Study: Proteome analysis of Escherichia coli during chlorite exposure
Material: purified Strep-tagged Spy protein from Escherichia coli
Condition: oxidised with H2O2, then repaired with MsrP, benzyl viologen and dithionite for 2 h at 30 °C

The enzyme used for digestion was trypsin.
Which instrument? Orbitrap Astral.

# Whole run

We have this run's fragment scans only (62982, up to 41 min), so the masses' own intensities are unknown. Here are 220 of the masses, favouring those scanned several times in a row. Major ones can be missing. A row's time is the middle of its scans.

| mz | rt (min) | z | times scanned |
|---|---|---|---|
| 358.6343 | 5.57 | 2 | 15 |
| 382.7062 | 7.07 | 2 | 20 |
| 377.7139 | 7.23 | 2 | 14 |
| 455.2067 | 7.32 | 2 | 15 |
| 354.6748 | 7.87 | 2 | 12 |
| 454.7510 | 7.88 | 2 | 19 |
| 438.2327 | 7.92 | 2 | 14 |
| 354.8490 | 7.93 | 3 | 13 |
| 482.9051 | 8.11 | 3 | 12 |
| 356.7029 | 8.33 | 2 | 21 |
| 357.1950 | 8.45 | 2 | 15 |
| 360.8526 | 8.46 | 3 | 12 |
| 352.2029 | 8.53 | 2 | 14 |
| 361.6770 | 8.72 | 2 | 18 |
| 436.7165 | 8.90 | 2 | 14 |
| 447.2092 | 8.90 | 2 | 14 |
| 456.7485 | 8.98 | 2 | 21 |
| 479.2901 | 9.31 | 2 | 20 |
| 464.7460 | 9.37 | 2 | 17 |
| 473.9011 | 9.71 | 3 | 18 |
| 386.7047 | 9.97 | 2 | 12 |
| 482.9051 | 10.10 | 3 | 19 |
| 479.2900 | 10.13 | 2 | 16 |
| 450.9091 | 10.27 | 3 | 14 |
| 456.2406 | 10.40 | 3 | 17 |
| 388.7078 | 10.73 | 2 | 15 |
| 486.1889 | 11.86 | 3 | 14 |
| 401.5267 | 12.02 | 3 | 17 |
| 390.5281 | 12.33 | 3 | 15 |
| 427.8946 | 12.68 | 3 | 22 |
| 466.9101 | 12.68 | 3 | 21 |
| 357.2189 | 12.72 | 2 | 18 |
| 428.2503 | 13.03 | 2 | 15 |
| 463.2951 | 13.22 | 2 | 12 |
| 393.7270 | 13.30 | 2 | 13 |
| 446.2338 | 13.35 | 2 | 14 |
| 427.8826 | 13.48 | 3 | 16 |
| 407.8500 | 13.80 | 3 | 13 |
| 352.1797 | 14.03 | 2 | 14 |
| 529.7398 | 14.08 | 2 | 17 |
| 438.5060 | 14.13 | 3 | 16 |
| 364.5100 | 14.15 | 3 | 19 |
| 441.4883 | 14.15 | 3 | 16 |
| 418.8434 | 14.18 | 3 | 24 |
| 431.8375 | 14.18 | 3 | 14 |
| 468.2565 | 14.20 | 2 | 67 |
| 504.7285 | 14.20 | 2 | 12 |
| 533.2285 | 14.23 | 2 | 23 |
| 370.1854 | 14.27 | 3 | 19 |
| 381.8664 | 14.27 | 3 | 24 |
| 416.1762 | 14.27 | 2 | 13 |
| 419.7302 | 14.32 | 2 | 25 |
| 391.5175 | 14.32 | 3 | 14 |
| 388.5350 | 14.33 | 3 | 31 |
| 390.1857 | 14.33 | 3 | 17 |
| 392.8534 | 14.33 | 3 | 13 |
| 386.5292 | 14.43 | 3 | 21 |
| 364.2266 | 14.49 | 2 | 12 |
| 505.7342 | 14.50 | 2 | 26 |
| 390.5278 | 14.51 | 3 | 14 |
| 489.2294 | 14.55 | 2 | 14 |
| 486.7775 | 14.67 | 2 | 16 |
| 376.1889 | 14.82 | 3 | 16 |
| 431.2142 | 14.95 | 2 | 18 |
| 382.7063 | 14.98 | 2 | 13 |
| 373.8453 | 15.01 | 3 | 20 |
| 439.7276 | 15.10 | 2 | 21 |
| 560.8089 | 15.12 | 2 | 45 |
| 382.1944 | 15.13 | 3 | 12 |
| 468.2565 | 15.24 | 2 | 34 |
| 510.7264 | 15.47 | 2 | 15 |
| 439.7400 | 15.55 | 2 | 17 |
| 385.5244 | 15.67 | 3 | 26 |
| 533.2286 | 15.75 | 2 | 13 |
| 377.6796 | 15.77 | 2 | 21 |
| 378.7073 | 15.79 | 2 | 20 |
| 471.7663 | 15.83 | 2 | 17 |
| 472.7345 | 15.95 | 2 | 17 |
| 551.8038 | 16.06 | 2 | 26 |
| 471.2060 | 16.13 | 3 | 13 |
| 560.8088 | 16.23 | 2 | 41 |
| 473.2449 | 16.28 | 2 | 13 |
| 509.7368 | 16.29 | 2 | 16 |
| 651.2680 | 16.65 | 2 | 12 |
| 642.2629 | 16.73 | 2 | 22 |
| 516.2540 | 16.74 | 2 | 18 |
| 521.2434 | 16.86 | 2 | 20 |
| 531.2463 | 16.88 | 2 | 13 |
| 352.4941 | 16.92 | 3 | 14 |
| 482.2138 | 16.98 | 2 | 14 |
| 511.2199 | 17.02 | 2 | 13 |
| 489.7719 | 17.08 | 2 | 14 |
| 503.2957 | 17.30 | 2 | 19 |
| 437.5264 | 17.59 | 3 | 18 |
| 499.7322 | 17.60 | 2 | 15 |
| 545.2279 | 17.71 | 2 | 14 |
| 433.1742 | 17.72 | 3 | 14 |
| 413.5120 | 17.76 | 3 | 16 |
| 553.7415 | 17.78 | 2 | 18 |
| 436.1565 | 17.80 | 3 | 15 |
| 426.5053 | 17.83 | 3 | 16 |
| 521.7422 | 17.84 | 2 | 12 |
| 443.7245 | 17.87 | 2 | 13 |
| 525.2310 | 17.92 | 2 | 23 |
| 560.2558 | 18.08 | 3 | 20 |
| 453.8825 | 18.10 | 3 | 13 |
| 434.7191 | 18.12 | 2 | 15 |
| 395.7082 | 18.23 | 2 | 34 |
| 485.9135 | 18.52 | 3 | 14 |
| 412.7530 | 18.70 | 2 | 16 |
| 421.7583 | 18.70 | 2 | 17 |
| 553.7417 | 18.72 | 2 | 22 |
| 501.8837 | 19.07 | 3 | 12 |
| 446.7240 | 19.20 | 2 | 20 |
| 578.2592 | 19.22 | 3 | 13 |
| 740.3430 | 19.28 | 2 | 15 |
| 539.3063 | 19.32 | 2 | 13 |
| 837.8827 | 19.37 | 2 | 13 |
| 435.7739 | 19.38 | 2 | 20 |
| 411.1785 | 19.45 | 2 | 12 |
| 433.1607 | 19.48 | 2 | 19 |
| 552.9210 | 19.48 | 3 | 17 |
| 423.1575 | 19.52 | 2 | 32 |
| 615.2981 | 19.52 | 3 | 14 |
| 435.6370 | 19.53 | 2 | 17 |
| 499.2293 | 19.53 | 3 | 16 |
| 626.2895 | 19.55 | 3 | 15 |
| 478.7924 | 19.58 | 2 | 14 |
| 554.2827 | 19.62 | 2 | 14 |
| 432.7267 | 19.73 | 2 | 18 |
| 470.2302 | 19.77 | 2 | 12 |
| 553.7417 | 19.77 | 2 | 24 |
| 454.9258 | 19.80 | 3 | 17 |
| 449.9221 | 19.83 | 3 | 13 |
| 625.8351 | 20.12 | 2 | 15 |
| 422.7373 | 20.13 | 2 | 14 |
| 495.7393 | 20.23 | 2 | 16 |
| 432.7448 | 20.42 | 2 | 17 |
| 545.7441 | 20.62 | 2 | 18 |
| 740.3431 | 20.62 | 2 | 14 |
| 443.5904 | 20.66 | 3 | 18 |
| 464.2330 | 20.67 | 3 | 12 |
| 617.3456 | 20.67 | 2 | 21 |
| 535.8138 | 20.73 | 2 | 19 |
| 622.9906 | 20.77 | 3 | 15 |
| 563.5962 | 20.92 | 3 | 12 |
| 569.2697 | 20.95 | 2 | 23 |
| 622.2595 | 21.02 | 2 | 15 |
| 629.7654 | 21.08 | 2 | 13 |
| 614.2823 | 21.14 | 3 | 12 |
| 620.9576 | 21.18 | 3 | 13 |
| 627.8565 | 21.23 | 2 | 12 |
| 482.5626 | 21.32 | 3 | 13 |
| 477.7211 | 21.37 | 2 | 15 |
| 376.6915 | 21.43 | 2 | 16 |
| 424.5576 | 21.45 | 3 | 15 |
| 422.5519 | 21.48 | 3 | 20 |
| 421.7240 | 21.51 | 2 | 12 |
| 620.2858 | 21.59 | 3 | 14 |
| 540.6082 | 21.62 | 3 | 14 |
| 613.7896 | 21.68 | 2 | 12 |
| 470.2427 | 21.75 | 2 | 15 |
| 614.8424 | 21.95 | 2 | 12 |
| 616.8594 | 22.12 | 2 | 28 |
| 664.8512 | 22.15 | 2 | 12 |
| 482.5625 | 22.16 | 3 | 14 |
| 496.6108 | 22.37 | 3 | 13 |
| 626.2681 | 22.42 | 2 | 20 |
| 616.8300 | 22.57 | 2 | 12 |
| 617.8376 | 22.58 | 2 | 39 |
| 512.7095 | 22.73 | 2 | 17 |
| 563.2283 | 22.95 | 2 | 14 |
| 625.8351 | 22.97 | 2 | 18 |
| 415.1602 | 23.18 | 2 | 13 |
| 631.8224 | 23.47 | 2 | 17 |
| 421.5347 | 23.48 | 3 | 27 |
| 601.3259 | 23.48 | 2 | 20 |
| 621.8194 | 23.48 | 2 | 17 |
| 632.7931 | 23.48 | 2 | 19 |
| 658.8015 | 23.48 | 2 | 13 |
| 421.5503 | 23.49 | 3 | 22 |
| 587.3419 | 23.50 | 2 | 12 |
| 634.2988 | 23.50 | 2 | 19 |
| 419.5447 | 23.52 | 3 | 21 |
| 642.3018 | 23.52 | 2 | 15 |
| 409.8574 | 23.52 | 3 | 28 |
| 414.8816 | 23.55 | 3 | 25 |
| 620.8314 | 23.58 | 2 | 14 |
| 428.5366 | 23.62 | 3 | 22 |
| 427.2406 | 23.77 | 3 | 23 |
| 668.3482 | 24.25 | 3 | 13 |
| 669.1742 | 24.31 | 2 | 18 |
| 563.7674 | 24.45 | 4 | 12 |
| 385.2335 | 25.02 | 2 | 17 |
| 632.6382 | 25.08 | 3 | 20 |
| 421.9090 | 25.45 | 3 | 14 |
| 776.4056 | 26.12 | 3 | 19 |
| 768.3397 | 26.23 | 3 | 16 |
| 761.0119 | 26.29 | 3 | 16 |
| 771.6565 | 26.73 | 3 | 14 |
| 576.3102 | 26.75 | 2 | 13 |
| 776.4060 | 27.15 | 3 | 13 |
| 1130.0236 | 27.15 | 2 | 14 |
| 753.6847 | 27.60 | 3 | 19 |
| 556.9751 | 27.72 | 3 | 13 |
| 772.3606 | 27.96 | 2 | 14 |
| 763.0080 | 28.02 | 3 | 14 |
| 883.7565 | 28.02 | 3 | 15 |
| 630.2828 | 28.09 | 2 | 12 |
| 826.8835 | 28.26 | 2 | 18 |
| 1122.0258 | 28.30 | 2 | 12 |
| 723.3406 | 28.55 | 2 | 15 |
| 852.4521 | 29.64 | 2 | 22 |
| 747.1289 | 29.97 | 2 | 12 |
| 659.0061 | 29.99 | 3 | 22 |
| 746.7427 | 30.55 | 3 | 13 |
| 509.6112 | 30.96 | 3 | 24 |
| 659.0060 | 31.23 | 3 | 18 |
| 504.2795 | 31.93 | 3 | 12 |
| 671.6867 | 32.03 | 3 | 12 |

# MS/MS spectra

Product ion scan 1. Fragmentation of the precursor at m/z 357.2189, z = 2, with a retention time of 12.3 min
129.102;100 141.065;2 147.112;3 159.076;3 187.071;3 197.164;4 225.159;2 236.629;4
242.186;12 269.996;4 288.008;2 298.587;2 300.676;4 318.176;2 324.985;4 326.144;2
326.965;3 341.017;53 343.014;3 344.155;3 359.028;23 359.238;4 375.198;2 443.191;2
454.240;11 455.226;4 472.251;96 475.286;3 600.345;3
Peak assignments: 147.11 is y1 | 318.18 is y3 | 375.20 is y4 | 472.25 is y5 | 236.63 is y5++ | 600.35 is y6 | 300.68 is y6++ | 242.19 is b2 | 129.10 is y1-H2O | 455.23 is y5-NH3 | 225.16 is b2-NH3 | 326.14 is internal-PGNG
Best match: IKPGNGK
Match confidence: confident
From: Small ribosomal subunit protein uS9 (rpsI, P0A7X5)

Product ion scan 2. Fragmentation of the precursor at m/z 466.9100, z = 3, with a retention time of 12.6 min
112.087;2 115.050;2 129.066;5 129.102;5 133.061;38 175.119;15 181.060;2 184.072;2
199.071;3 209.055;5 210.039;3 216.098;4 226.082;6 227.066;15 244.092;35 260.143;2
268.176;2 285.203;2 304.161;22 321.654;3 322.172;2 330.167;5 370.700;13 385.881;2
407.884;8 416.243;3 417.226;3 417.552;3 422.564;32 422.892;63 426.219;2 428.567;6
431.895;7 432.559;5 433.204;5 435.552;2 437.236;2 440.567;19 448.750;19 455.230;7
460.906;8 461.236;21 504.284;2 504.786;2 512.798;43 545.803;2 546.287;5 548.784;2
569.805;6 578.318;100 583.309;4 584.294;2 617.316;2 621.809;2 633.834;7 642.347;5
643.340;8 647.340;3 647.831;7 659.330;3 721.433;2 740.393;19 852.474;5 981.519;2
Peak assignments: 175.12 is y1 | 304.16 is y2 | 433.20 is y3 | 546.29 is y4 | 643.34 is y5 | 322.17 is y5++ | 740.39 is y6 | 370.70 is y6++ | 448.75 is y7++ | 512.80 is y8++ | 578.32 is y9++ | 385.88 is y9+++ | 642.35 is y10++ | 428.57 is y10+++ | 244.09 is b2 | 659.33 is b5 | 330.17 is b5++ | 504.28 is y8-NH3++ | 569.81 is y9-NH3++ | 633.83 is y10-NH3++ | 226.08 is b2-H2O | 227.07 is b2-NH3 | 321.65 is b5-NH3++ | 216.10 is a2 | 460.91 is parent-H2O+++ | 461.24 is parent-NH3+++ | 260.14 is internal-MK | 285.20 is internal-KR | 416.24 is internal-MKR | 437.24 is internal-PPLE | 112.09 is imm(R-NH3) | 504.79 is y8-NH3++ iso1
Best match: DQMKRPPLEER
Match confidence: confident
From: Periplasmic chaperone Spy (spy, P77754)

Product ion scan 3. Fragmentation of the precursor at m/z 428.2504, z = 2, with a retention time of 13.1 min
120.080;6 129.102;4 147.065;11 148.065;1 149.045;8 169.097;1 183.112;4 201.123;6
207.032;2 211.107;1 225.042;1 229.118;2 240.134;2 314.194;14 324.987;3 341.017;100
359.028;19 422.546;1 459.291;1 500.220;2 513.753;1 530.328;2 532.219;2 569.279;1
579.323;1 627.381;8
Peak assignments: 459.29 is y4 | 530.33 is y5 | 627.38 is y6 | 314.19 is y6++ | 229.12 is b2 | 129.10 is y1-H2O | 211.11 is b2-H2O | 201.12 is a2
Best match: EVPAAIQK
Match confidence: fairly confident
From: Small ribosomal subunit protein uS5 (rpsE, P0A7W3)

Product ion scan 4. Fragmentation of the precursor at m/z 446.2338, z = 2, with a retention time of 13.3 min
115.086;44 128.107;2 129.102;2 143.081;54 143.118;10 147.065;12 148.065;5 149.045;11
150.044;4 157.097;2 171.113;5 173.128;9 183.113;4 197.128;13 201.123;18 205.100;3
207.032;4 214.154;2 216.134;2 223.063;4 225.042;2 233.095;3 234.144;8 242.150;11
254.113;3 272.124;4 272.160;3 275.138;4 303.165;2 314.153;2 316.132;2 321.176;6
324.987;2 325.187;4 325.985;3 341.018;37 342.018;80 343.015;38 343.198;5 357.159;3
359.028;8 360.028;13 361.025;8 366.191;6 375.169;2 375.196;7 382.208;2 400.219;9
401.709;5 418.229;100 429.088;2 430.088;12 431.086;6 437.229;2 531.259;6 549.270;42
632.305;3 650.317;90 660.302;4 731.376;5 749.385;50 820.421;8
Peak assignments: 234.14 is y2 | 321.18 is y3 | 418.23 is y4 | 549.27 is y5 | 275.14 is y5++ | 650.32 is y6 | 749.39 is y7 | 375.20 is y7++ | 820.42 is y8 | 143.08 is b2 | 242.15 is b3 | 343.20 is b4 | 129.10 is y1-H2O | 216.13 is y2-H2O | 303.17 is y3-H2O | 400.22 is y4-H2O | 531.26 is y5-H2O | 632.31 is y6-H2O | 731.38 is y7-H2O | 366.19 is y7-H2O++ | 401.71 is y8-H2O++ | 325.19 is b4-H2O | 115.09 is a2 | 214.15 is a3 | 437.23 is parent-H2O++ | 143.12 is internal-AV-CO | 171.11 is internal-AV | 173.13 is internal-VT-CO | 183.11 is internal-VT-H2O | 201.12 is internal-VT | 205.10 is internal-TM-CO | 233.10 is internal-TM | 254.11 is internal-PSS-H2O | 272.12 is internal-PSS | 272.16 is internal-AVT | 316.13 is internal-MPS
Best match: AAVTMPSSK
Match confidence: confident
From: Small ribosomal subunit protein uS8 (rpsH, P0A7W9)

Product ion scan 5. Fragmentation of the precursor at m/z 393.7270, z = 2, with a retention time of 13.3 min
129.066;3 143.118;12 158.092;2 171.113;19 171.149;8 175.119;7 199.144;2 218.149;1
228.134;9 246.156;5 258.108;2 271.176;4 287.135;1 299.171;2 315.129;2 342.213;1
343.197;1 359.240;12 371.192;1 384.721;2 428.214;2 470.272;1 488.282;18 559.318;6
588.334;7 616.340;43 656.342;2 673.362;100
Peak assignments: 175.12 is y1 | 246.16 is y2 | 359.24 is y3 | 488.28 is y4 | 559.32 is y5 | 616.34 is y6 | 673.36 is y7 | 171.11 is b2 | 228.13 is b3 | 299.17 is b4 | 428.21 is b5 | 158.09 is y1-NH3 | 342.21 is y3-NH3 | 470.27 is y4-H2O | 656.34 is y7-NH3 | 143.12 is a2 | 271.18 is a4 | 384.72 is parent-H2O++ | 129.07 is internal-GA | 258.11 is internal-GAE | 315.13 is internal-GGAE | 371.19 is internal-GAEI
Best match: LGGAEIAR
Match confidence: confident
From: Small ribosomal subunit protein uS3 (rpsC, P0A7V5)

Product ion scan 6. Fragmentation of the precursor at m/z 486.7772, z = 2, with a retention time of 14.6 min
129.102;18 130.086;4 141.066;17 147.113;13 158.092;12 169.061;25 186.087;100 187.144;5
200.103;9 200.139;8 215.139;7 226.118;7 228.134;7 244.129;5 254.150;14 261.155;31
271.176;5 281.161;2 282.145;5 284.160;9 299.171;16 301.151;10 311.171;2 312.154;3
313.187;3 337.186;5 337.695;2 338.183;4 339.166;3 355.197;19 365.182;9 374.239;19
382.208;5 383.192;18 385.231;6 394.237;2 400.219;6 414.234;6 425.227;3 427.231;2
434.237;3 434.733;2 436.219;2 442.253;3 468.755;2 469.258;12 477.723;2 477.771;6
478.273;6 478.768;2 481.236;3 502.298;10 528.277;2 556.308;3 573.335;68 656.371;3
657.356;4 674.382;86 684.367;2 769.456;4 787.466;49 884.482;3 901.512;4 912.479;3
Peak assignments: 147.11 is y1 | 261.16 is y2 | 374.24 is y3 | 502.30 is y4 | 573.34 is y5 | 674.38 is y6 | 337.70 is y6++ | 787.47 is y7 | 394.24 is y7++ | 901.51 is y8 | 186.09 is b2 | 299.17 is b3 | 400.22 is b4 | 129.10 is y1-H2O | 130.09 is y1-NH3 | 244.13 is y2-NH3 | 556.31 is y5-NH3 | 656.37 is y6-H2O | 657.36 is y6-NH3 | 769.46 is y7-H2O | 385.23 is y7-H2O++ | 884.48 is y8-NH3 | 442.25 is y8-H2O++ | 169.06 is b2-NH3 | 281.16 is b3-H2O | 282.15 is b3-NH3 | 382.21 is b4-H2O | 383.19 is b4-NH3 | 158.09 is a2 | 271.18 is a3 | 477.77 is parent-H2O++ | 187.14 is internal-LT-CO | 200.10 is internal-AQ | 200.14 is internal-NL-CO | 215.14 is internal-LT | 228.13 is internal-NL | 301.15 is internal-TAQ | 313.19 is internal-AQI | 414.23 is internal-LTAQ | 427.23 is internal-AQIN | 478.27 is parent-H2O++ iso1
Best match: ANLTAQINK
Match confidence: confident
From: Small ribosomal subunit protein bS20 (rpsT, P0A7U9)

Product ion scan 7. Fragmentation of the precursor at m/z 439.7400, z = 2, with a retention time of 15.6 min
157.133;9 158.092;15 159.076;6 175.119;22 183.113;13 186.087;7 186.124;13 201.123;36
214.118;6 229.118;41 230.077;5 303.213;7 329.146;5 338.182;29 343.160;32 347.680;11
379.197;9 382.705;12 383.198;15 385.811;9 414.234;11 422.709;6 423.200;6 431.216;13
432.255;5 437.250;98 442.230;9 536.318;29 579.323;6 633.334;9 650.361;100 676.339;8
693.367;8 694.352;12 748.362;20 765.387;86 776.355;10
Peak assignments: 175.12 is y1 | 338.18 is y2 | 437.25 is y3 | 536.32 is y4 | 650.36 is y5 | 765.39 is y6 | 383.20 is y6++ | 229.12 is b2 | 343.16 is b3 | 442.23 is b4 | 158.09 is y1-NH3 | 633.33 is y5-NH3 | 748.36 is y6-NH3 | 201.12 is a2 | 414.23 is a4 | 186.12 is internal-NV-CO | 214.12 is internal-NV | 230.08 is internal-DN | 329.15 is internal-DNV
Best match: LDNVVYR
Match confidence: confident
From: Small ribosomal subunit protein uS4 (rpsD, P0A7W0)

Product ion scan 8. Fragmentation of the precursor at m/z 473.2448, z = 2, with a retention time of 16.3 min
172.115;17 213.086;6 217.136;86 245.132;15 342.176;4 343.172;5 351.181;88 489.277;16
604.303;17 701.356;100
Peak assignments: 489.28 is y4 | 604.30 is y5 | 701.36 is y6 | 351.18 is y6++ | 245.13 is b2 | 342.18 is y6-H2O++ | 217.14 is a2 | 213.09 is internal-PD
Best match: MIPDNSLR
Match confidence: fairly confident
From: tRNA (guanine-N(7)-)-methyltransferase (trmB, P0A8I6)

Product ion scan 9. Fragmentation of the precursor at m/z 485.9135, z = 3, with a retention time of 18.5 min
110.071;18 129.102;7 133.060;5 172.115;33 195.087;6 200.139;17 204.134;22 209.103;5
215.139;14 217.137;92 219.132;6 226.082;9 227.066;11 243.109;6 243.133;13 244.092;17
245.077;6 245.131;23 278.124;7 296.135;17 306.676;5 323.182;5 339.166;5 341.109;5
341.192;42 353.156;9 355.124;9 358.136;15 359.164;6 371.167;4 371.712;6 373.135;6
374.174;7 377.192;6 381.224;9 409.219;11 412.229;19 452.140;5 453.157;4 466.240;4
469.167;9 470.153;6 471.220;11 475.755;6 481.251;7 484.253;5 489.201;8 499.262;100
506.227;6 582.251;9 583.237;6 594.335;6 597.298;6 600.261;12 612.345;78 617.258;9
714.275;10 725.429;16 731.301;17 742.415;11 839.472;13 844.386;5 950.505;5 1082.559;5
Peak assignments: 204.13 is y2 | 341.19 is y3 | 412.23 is y4 | 499.26 is y5 | 612.35 is y6 | 306.68 is y6++ | 725.43 is y7 | 839.47 is y8 | 1082.56 is y10 | 245.13 is b2 | 374.17 is b3 | 489.20 is b4 | 617.26 is b5 | 731.30 is b6 | 844.39 is b7 | 129.10 is y1-H2O | 323.18 is y3-H2O | 481.25 is y5-H2O | 594.34 is y6-H2O | 950.51 is y9-NH3 | 475.76 is y9-NH3++ | 597.30 is y11-H2O++ | 714.28 is b6-NH3 | 217.14 is a2 | 195.09 is internal-HG | 209.10 is internal-AH | 215.14 is internal-LE-CO | 227.07 is internal-ED-H2O | 243.11 is internal-QN | 243.13 is internal-LE | 244.09 is internal-DQ | 245.08 is internal-ED | 278.12 is internal-SAH-H2O | 296.14 is internal-SAH | 353.16 is internal-SAHG | 355.12 is internal-EDQ-H2O | 358.14 is internal-DQN | 373.14 is internal-EDQ | 409.22 is internal-ISAH | 471.22 is internal-DQNL | 110.07 is imm(H)
Best match: MLEDQNLISAHGK
Match confidence: confident
From: cAMP-activated global transcriptional regulator CRP (crp, P0ACK0)

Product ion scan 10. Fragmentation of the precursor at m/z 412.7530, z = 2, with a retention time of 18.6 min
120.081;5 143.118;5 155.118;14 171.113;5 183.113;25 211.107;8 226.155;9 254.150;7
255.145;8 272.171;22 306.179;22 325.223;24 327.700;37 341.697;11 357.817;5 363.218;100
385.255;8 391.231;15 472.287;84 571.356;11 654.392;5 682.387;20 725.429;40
Peak assignments: 272.17 is y2 | 385.26 is y3 | 472.29 is y4 | 571.36 is y5 | 654.39 is y6 | 327.70 is y6++ | 725.43 is y7 | 363.22 is y7++ | 171.11 is b2 | 254.15 is b3 | 255.15 is y2-NH3 | 143.12 is a2 | 226.16 is a3 | 155.12 is internal-T[Dehydrated]V-CO | 183.11 is internal-T[Dehydrated]V
Best match: VAT[Dehydrated]VSLPR
Match confidence: fairly confident
From: Trypsin (P00761, Sus scrofa), a common contaminant

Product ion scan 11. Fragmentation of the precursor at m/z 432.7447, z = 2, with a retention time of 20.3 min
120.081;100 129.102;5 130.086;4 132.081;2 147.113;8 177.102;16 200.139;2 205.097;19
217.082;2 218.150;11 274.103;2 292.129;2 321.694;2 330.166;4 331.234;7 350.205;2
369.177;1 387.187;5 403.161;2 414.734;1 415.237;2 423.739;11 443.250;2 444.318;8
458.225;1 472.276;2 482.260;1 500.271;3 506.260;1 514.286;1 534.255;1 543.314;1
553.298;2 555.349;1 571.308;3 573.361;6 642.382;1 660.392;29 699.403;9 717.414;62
Peak assignments: 147.11 is y1 | 218.15 is y2 | 331.23 is y3 | 444.32 is y4 | 573.36 is y5 | 660.39 is y6 | 717.41 is y7 | 205.10 is b2 | 292.13 is b3 | 534.26 is b5 | 129.10 is y1-H2O | 130.09 is y1-NH3 | 200.14 is y2-H2O | 555.35 is y5-H2O | 642.38 is y6-H2O | 321.69 is y6-H2O++ | 699.40 is y7-H2O | 350.21 is y7-H2O++ | 403.16 is b4-H2O | 177.10 is a2 | 506.26 is a5 | 423.74 is parent-H2O++ | 217.08 is internal-SE | 274.10 is internal-GSE | 330.17 is internal-SEL | 387.19 is internal-GSEL | 443.25 is internal-SELL | 120.08 is imm(F)
Best match: FGSELLAK
Match confidence: confident
From: Small ribosomal subunit protein uS7 (rpsG, P66607)

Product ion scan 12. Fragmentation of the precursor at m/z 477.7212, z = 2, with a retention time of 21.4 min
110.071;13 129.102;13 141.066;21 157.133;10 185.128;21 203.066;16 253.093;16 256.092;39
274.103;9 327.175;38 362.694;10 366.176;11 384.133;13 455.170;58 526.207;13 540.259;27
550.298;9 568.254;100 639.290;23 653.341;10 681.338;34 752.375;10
Peak assignments: 568.25 is y4 | 681.34 is y5 | 274.10 is b3 | 256.09 is b3-H2O
Best match: ESGLFDMR
Match confidence: fairly confident
From: 4-hydroxy-tetrahydrodipicolinate reductase (dapB, P04036)

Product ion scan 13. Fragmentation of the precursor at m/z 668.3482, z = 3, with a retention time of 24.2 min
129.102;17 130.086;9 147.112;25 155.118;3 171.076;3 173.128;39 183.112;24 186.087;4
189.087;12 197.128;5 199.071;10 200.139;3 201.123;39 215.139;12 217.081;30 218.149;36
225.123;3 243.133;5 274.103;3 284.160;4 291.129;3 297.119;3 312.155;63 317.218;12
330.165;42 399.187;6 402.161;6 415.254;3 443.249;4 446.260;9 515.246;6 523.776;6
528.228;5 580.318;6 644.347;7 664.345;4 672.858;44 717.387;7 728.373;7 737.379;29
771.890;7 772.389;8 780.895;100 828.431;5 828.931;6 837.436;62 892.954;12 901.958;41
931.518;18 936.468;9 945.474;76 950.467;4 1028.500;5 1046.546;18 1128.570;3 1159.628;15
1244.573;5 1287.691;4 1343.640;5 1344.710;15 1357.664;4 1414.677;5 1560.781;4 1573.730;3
Peak assignments: 147.11 is y1 | 218.15 is y2 | 317.22 is y3 | 446.26 is y4 | 717.39 is y6 | 931.52 is y8 | 1046.55 is y9 | 523.78 is y9++ | 1159.63 is y10 | 580.32 is y10++ | 1287.69 is y11 | 644.35 is y11++ | 1344.71 is y12 | 672.86 is y12++ | 737.38 is y13++ | 1560.78 is y14 | 780.90 is y14++ | 837.44 is y15++ | 901.96 is y16++ | 945.47 is y17++ | 201.12 is b2 | 330.17 is b3 | 443.25 is b4 | 129.10 is y1-H2O | 130.09 is y1-NH3 | 200.14 is y2-H2O | 664.35 is y12-NH3++ | 728.37 is y13-H2O++ | 771.89 is y14-H2O++ | 772.39 is y14-NH3++ | 828.43 is y15-H2O++ | 828.93 is y15-NH3++ | 892.95 is y16-H2O++ | 936.47 is y17-H2O++ | 183.11 is b2-H2O | 312.16 is b3-H2O | 173.13 is a2 | 415.25 is a4 | 186.09 is internal-GQ | 189.09 is internal-SE-CO | 197.13 is internal-TL-H2O | 199.07 is internal-SE-H2O | 215.14 is internal-TL | 217.08 is internal-SE | 225.12 is internal-EL-H2O | 243.13 is internal-EL | 274.10 is internal-SEG | 402.16 is internal-SEGQ
Best match: ISELSEGQIDTLRDEVAK
Match confidence: confident
From: Small ribosomal subunit protein uS13 (rpsM, P0A7T1)

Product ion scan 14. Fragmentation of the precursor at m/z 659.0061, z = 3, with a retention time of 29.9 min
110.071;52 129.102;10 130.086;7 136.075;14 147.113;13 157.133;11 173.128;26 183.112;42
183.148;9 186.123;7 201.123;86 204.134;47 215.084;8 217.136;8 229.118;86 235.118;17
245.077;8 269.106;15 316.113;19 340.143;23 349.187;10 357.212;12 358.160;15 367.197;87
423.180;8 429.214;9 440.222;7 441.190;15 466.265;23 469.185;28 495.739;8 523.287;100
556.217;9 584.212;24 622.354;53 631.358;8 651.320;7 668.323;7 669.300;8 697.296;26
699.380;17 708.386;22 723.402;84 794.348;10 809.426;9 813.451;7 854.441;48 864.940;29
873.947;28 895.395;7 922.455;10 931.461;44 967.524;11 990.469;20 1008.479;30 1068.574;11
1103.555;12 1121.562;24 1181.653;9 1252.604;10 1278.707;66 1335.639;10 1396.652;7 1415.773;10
Peak assignments: 147.11 is y1 | 204.13 is y2 | 367.20 is y3 | 466.27 is y4 | 523.29 is y5 | 622.35 is y6 | 723.40 is y7 | 854.44 is y8 | 967.52 is y9 | 1068.57 is y10 | 1181.65 is y11 | 1278.71 is y12 | 1415.77 is y13 | 708.39 is y13++ | 809.43 is y15++ | 873.95 is y16++ | 931.46 is y17++ | 229.12 is b2 | 358.16 is b3 | 697.30 is b6 | 794.35 is b7 | 1008.48 is b9 | 1121.56 is b10 | 1252.60 is b11 | 129.10 is y1-H2O | 130.09 is y1-NH3 | 186.12 is y2-H2O | 349.19 is y3-H2O | 699.38 is y13-H2O++ | 864.94 is y16-H2O++ | 922.46 is y17-H2O++ | 340.14 is b6-H2O++ | 990.47 is b9-H2O | 495.74 is b9-H2O++ | 1103.56 is b10-H2O | 1335.64 is b12-H2O | 668.32 is b12-H2O++ | 201.12 is a2 | 669.30 is a6 | 235.12 is internal-HP | 245.08 is internal-DE | 269.11 is internal-MH | 316.11 is internal-DEA | 357.21 is internal-TVGV | 469.19 is internal-EAMH | 110.07 is imm(H) | 136.08 is imm(Y)
Best match: LDEAMHPLTLMTVGVYGK
Match confidence: confident
From: Protein-methionine-sulfoxide reductase catalytic subunit MsrP (msrP, P76342)

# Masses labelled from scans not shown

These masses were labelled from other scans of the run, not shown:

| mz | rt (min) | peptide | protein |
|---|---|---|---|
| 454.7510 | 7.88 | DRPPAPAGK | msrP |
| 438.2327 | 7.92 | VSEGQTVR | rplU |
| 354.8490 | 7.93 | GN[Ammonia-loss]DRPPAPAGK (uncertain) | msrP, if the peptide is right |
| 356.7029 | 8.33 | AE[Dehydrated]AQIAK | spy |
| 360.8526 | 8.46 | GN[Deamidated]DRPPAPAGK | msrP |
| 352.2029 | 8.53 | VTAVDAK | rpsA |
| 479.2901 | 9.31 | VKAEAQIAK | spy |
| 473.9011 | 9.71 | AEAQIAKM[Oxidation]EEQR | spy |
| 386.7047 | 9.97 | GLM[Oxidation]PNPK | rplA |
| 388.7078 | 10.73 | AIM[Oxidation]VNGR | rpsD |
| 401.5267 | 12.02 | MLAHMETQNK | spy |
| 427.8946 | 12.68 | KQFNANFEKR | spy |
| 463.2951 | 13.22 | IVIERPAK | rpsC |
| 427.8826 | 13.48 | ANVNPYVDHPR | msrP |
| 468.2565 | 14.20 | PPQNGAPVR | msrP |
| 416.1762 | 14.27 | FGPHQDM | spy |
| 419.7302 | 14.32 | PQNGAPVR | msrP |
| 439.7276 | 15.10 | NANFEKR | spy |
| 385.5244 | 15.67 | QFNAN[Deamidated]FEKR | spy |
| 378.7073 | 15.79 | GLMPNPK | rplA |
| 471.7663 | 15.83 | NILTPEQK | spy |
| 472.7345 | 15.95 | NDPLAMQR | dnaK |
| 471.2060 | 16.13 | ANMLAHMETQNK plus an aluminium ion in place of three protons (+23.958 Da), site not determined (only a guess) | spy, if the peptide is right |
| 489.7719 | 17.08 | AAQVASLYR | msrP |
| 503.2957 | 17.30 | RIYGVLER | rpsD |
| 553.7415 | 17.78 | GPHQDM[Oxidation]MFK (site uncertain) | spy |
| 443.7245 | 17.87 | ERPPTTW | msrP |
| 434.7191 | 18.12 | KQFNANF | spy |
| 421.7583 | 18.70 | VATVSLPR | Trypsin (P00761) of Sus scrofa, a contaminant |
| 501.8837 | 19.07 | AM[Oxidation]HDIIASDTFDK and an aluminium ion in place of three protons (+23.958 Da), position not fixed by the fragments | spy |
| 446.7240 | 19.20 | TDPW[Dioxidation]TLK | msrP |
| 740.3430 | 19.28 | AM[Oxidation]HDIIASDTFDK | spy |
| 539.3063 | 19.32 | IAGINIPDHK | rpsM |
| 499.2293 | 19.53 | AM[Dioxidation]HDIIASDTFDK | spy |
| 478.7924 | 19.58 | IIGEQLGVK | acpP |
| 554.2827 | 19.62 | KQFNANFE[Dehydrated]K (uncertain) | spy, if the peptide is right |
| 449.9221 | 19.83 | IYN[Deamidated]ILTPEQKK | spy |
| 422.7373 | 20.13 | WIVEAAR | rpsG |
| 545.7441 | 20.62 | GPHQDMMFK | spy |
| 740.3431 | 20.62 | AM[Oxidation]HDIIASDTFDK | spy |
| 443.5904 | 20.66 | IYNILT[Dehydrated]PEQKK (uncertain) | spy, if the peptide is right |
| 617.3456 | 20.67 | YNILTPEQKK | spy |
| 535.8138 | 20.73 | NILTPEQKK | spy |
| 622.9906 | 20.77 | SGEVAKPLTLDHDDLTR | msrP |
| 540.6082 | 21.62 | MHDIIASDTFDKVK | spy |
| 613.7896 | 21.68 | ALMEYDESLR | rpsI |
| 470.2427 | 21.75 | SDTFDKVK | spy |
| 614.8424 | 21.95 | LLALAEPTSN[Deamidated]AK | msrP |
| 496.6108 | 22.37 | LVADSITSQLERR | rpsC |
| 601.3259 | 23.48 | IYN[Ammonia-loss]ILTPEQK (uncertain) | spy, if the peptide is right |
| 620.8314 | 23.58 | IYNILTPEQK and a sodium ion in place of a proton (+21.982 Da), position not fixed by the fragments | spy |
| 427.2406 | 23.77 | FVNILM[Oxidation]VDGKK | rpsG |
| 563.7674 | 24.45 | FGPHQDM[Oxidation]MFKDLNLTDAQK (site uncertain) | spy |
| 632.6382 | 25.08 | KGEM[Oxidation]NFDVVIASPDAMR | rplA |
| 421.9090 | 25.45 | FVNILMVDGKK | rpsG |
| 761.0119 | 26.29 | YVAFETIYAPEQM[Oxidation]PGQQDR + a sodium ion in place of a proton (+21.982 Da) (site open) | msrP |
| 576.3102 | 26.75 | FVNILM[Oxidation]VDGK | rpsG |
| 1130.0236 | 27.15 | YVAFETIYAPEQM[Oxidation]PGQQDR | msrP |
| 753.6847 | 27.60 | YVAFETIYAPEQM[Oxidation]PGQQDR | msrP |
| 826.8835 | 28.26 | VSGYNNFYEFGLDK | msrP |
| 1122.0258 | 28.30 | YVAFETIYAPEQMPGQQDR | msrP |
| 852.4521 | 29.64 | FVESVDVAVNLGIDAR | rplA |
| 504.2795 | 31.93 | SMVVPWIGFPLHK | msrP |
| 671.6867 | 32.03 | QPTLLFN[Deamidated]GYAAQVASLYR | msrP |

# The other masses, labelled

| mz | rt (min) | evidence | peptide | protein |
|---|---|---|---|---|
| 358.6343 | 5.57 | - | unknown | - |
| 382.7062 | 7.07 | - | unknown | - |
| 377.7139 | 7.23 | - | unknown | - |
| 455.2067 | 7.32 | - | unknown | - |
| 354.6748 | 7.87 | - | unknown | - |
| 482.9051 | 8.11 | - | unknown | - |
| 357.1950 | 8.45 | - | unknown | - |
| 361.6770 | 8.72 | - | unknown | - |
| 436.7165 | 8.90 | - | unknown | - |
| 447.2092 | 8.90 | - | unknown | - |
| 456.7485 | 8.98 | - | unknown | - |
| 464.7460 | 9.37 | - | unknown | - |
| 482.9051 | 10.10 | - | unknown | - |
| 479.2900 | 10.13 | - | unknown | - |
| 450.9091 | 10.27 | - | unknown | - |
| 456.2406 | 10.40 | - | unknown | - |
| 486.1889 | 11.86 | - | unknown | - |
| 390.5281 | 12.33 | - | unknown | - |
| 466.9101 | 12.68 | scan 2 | DQMKRPPLEER | spy |
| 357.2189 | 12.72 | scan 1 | IKPGNGK | rpsI |
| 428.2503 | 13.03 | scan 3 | EVPAAIQK | rpsE |
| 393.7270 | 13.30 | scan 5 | LGGAEIAR | rpsC |
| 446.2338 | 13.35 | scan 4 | AAVTMPSSK | rpsH |
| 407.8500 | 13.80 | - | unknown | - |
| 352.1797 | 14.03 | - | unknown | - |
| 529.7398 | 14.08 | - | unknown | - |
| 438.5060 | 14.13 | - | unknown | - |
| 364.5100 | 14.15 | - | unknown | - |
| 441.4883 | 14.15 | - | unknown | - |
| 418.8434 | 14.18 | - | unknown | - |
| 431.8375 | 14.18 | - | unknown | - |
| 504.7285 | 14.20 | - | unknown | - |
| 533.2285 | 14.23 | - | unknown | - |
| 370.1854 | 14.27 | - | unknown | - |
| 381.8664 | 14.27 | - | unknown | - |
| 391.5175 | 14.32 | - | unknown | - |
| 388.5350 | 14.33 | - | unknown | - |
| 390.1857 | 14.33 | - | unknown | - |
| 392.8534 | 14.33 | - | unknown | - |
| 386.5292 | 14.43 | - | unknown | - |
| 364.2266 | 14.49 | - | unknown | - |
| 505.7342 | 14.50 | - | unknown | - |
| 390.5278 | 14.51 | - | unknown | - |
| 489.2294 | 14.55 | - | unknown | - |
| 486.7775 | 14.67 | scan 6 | ANLTAQINK | rpsT |
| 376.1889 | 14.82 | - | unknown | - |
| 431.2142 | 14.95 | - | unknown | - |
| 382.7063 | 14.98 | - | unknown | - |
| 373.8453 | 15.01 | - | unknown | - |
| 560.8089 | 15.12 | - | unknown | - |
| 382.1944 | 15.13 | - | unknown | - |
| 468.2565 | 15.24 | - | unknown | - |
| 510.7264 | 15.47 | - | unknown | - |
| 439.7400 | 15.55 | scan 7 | LDNVVYR | rpsD |
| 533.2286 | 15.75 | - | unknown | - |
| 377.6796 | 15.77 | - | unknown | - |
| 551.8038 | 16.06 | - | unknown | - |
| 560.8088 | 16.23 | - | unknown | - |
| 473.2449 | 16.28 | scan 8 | MIPDNSLR | trmB |
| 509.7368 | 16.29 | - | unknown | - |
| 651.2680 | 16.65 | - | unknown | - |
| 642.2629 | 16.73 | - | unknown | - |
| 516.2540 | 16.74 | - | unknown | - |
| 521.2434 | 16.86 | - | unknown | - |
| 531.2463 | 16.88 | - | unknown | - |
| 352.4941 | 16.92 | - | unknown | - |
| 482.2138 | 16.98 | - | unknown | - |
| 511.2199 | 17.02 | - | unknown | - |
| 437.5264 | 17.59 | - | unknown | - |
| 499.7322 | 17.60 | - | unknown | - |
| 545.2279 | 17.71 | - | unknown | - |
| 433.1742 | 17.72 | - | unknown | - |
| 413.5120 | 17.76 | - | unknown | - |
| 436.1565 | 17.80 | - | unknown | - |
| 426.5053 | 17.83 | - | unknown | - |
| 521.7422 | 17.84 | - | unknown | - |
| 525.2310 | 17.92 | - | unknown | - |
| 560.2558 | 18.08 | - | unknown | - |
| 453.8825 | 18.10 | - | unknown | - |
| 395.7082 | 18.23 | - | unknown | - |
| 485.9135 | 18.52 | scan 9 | MLEDQNLISAHGK | crp |
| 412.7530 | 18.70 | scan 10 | VAT[Dehydrated]VSLPR | Trypsin (P00761) of Sus scrofa, a contaminant |
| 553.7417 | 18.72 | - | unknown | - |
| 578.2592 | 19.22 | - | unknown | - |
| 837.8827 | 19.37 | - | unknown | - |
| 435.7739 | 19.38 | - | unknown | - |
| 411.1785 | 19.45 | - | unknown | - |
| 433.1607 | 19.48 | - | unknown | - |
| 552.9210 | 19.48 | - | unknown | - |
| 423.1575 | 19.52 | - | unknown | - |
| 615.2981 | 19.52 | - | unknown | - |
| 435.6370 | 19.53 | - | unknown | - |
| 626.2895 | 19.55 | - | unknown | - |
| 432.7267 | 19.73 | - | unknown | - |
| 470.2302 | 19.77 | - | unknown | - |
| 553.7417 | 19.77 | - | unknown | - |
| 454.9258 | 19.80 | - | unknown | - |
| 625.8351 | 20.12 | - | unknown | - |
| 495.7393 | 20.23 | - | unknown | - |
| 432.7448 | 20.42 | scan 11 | FGSELLAK | rpsG |
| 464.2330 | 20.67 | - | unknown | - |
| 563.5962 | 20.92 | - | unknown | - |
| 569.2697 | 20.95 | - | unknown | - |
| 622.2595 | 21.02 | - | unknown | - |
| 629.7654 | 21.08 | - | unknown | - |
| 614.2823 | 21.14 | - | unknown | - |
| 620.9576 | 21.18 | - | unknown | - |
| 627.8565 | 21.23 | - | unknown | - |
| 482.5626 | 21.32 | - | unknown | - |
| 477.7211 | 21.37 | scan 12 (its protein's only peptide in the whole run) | ESGLFDMR | dapB (rests on one peptide) |
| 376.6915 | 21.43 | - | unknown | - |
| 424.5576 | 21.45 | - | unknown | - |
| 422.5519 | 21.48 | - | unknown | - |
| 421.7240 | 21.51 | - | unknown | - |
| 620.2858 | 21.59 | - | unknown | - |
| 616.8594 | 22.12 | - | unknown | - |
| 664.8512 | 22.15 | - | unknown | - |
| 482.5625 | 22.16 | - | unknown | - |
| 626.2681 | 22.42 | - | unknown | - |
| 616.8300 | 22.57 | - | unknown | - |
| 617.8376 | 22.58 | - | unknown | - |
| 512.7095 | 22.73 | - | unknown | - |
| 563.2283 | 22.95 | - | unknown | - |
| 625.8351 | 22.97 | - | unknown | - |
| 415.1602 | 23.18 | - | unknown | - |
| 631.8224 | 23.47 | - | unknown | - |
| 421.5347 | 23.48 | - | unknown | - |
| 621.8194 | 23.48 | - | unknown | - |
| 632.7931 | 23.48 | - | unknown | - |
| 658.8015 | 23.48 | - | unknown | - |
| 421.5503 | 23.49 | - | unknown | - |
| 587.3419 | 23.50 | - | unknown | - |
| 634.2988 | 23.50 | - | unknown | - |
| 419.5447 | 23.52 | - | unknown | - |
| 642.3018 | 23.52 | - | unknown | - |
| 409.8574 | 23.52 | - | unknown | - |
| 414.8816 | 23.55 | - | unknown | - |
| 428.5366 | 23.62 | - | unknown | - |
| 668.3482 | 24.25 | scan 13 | ISELSEGQIDTLRDEVAK | rpsM |
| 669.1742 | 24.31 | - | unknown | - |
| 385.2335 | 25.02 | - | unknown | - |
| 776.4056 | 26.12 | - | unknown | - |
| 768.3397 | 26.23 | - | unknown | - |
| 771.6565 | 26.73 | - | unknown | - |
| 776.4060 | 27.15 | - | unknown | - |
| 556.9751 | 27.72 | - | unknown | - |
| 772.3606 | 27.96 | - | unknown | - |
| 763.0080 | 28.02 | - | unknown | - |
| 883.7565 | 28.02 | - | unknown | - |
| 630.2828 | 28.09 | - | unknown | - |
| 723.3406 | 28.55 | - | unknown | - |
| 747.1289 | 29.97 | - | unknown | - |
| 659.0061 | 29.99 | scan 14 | LDEAMHPLTLMTVGVYGK | msrP |
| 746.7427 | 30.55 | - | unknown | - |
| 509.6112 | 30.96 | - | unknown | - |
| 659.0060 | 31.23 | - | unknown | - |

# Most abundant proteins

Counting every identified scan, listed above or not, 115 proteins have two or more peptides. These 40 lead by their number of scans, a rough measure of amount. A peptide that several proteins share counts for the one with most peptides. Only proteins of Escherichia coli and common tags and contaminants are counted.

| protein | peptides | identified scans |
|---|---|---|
| Periplasmic chaperone Spy (spy, P77754) | 72 | 2299 |
| Protein-methionine-sulfoxide reductase catalytic subunit MsrP (msrP, P76342) | 110 | 731 |
| Dihydrolipoyllysine-residue acetyltransferase component of pyruvate dehydrogenase complex (aceF, P06959) | 43 | 121 |
| Small ribosomal subunit protein uS7 (rpsG, P66607) | 25 | 85 |
| Chaperone protein DnaK (dnaK, P0A6Z0) | 36 | 84 |
| Small ribosomal subunit protein uS4 (rpsD, P0A7W0) | 16 | 80 |
| Small ribosomal subunit protein uS3 (rpsC, P0A7V5) | 25 | 67 |
| Dihydrolipoyl dehydrogenase (lpdA, P0A9P2) | 23 | 60 |
| Small ribosomal subunit protein uS13 (rpsM, P0A7T1) | 15 | 56 |
| Small ribosomal subunit protein uS9 (rpsI, P0A7X5) | 13 | 53 |
| Large ribosomal subunit protein uL1 (rplA, P0A7L2) | 13 | 51 |
| cAMP-activated global transcriptional regulator CRP (crp, P0ACK0) | 13 | 49 |
| Small ribosomal subunit protein uS5 (rpsE, P0A7W3) | 13 | 45 |
| Large ribosomal subunit protein uL2 (rplB, P60424) | 12 | 43 |
| Dihydrolipoyllysine-residue succinyltransferase component of 2-oxoglutarate dehydrogenase complex (sucB, P0AFG7) | 13 | 41 |
| 23S rRNA (guanine(745)-N(1))-methyltransferase (rlmA, P36999) | 9 | 39 |
| Large ribosomal subunit protein bL17 (rplQ, P0AG46) | 9 | 36 |
| Small ribosomal subunit protein uS14 (rpsN, P0AG61) | 11 | 33 |
| Large ribosomal subunit protein uL3 (rplC, P60440) | 14 | 29 |
| Ribosomal large subunit pseudouridine synthase B (rluB, Q8X4Q8) | 12 | 29 |
| Small ribosomal subunit protein bS6 (rpsF, P0A4D1) | 5 | 27 |
| Small ribosomal subunit protein uS8 (rpsH, P0A7W9) | 4 | 26 |
| Large ribosomal subunit protein bL21 (rplU, P0AG49) | 6 | 24 |
| Large ribosomal subunit protein uL13 (rplM, P0AA12) | 6 | 24 |
| Small ribosomal subunit protein bS20 (rpsT, P0A7U9) | 6 | 23 |
| Small ribosomal subunit protein bS1 (rpsA, P0AG69) | 10 | 22 |
| Large ribosomal subunit protein uL22 (rplV, P61177) | 6 | 20 |
| Large ribosomal subunit protein uL15 (rplO, P02413) | 9 | 19 |
| Signaling pathway modulator ZraP (zraP, P0AAB0) | 4 | 19 |
| Large ribosomal subunit protein uL6 (rplF, P0AG57) | 8 | 18 |
| Large ribosomal subunit protein bL19 (rplS, P0A7K8) | 7 | 18 |
| Large ribosomal subunit protein bL20 (rplT, P0A7L5) | 7 | 18 |
| Large ribosomal subunit protein uL24 (rplX, P60625) | 7 | 18 |
| tRNA (guanine-N(7)-)-methyltransferase (trmB, P0A8I6) | 6 | 17 |
| Small ribosomal subunit protein uS11 (rpsK, P0A7S1) | 7 | 15 |
| Acyl carrier protein (acpP, P0A6B0) | 4 | 15 |
| Small ribosomal subunit protein uS19 (rpsS, P0A7U5) | 4 | 15 |
| Large ribosomal subunit protein bL9 (rplI, P0A7R3) | 7 | 14 |
| Large ribosomal subunit protein uL23 (rplW, P0ADZ2) | 6 | 14 |
| Small ribosomal subunit protein uS10 (rpsJ, P0A7R7) | 6 | 13 |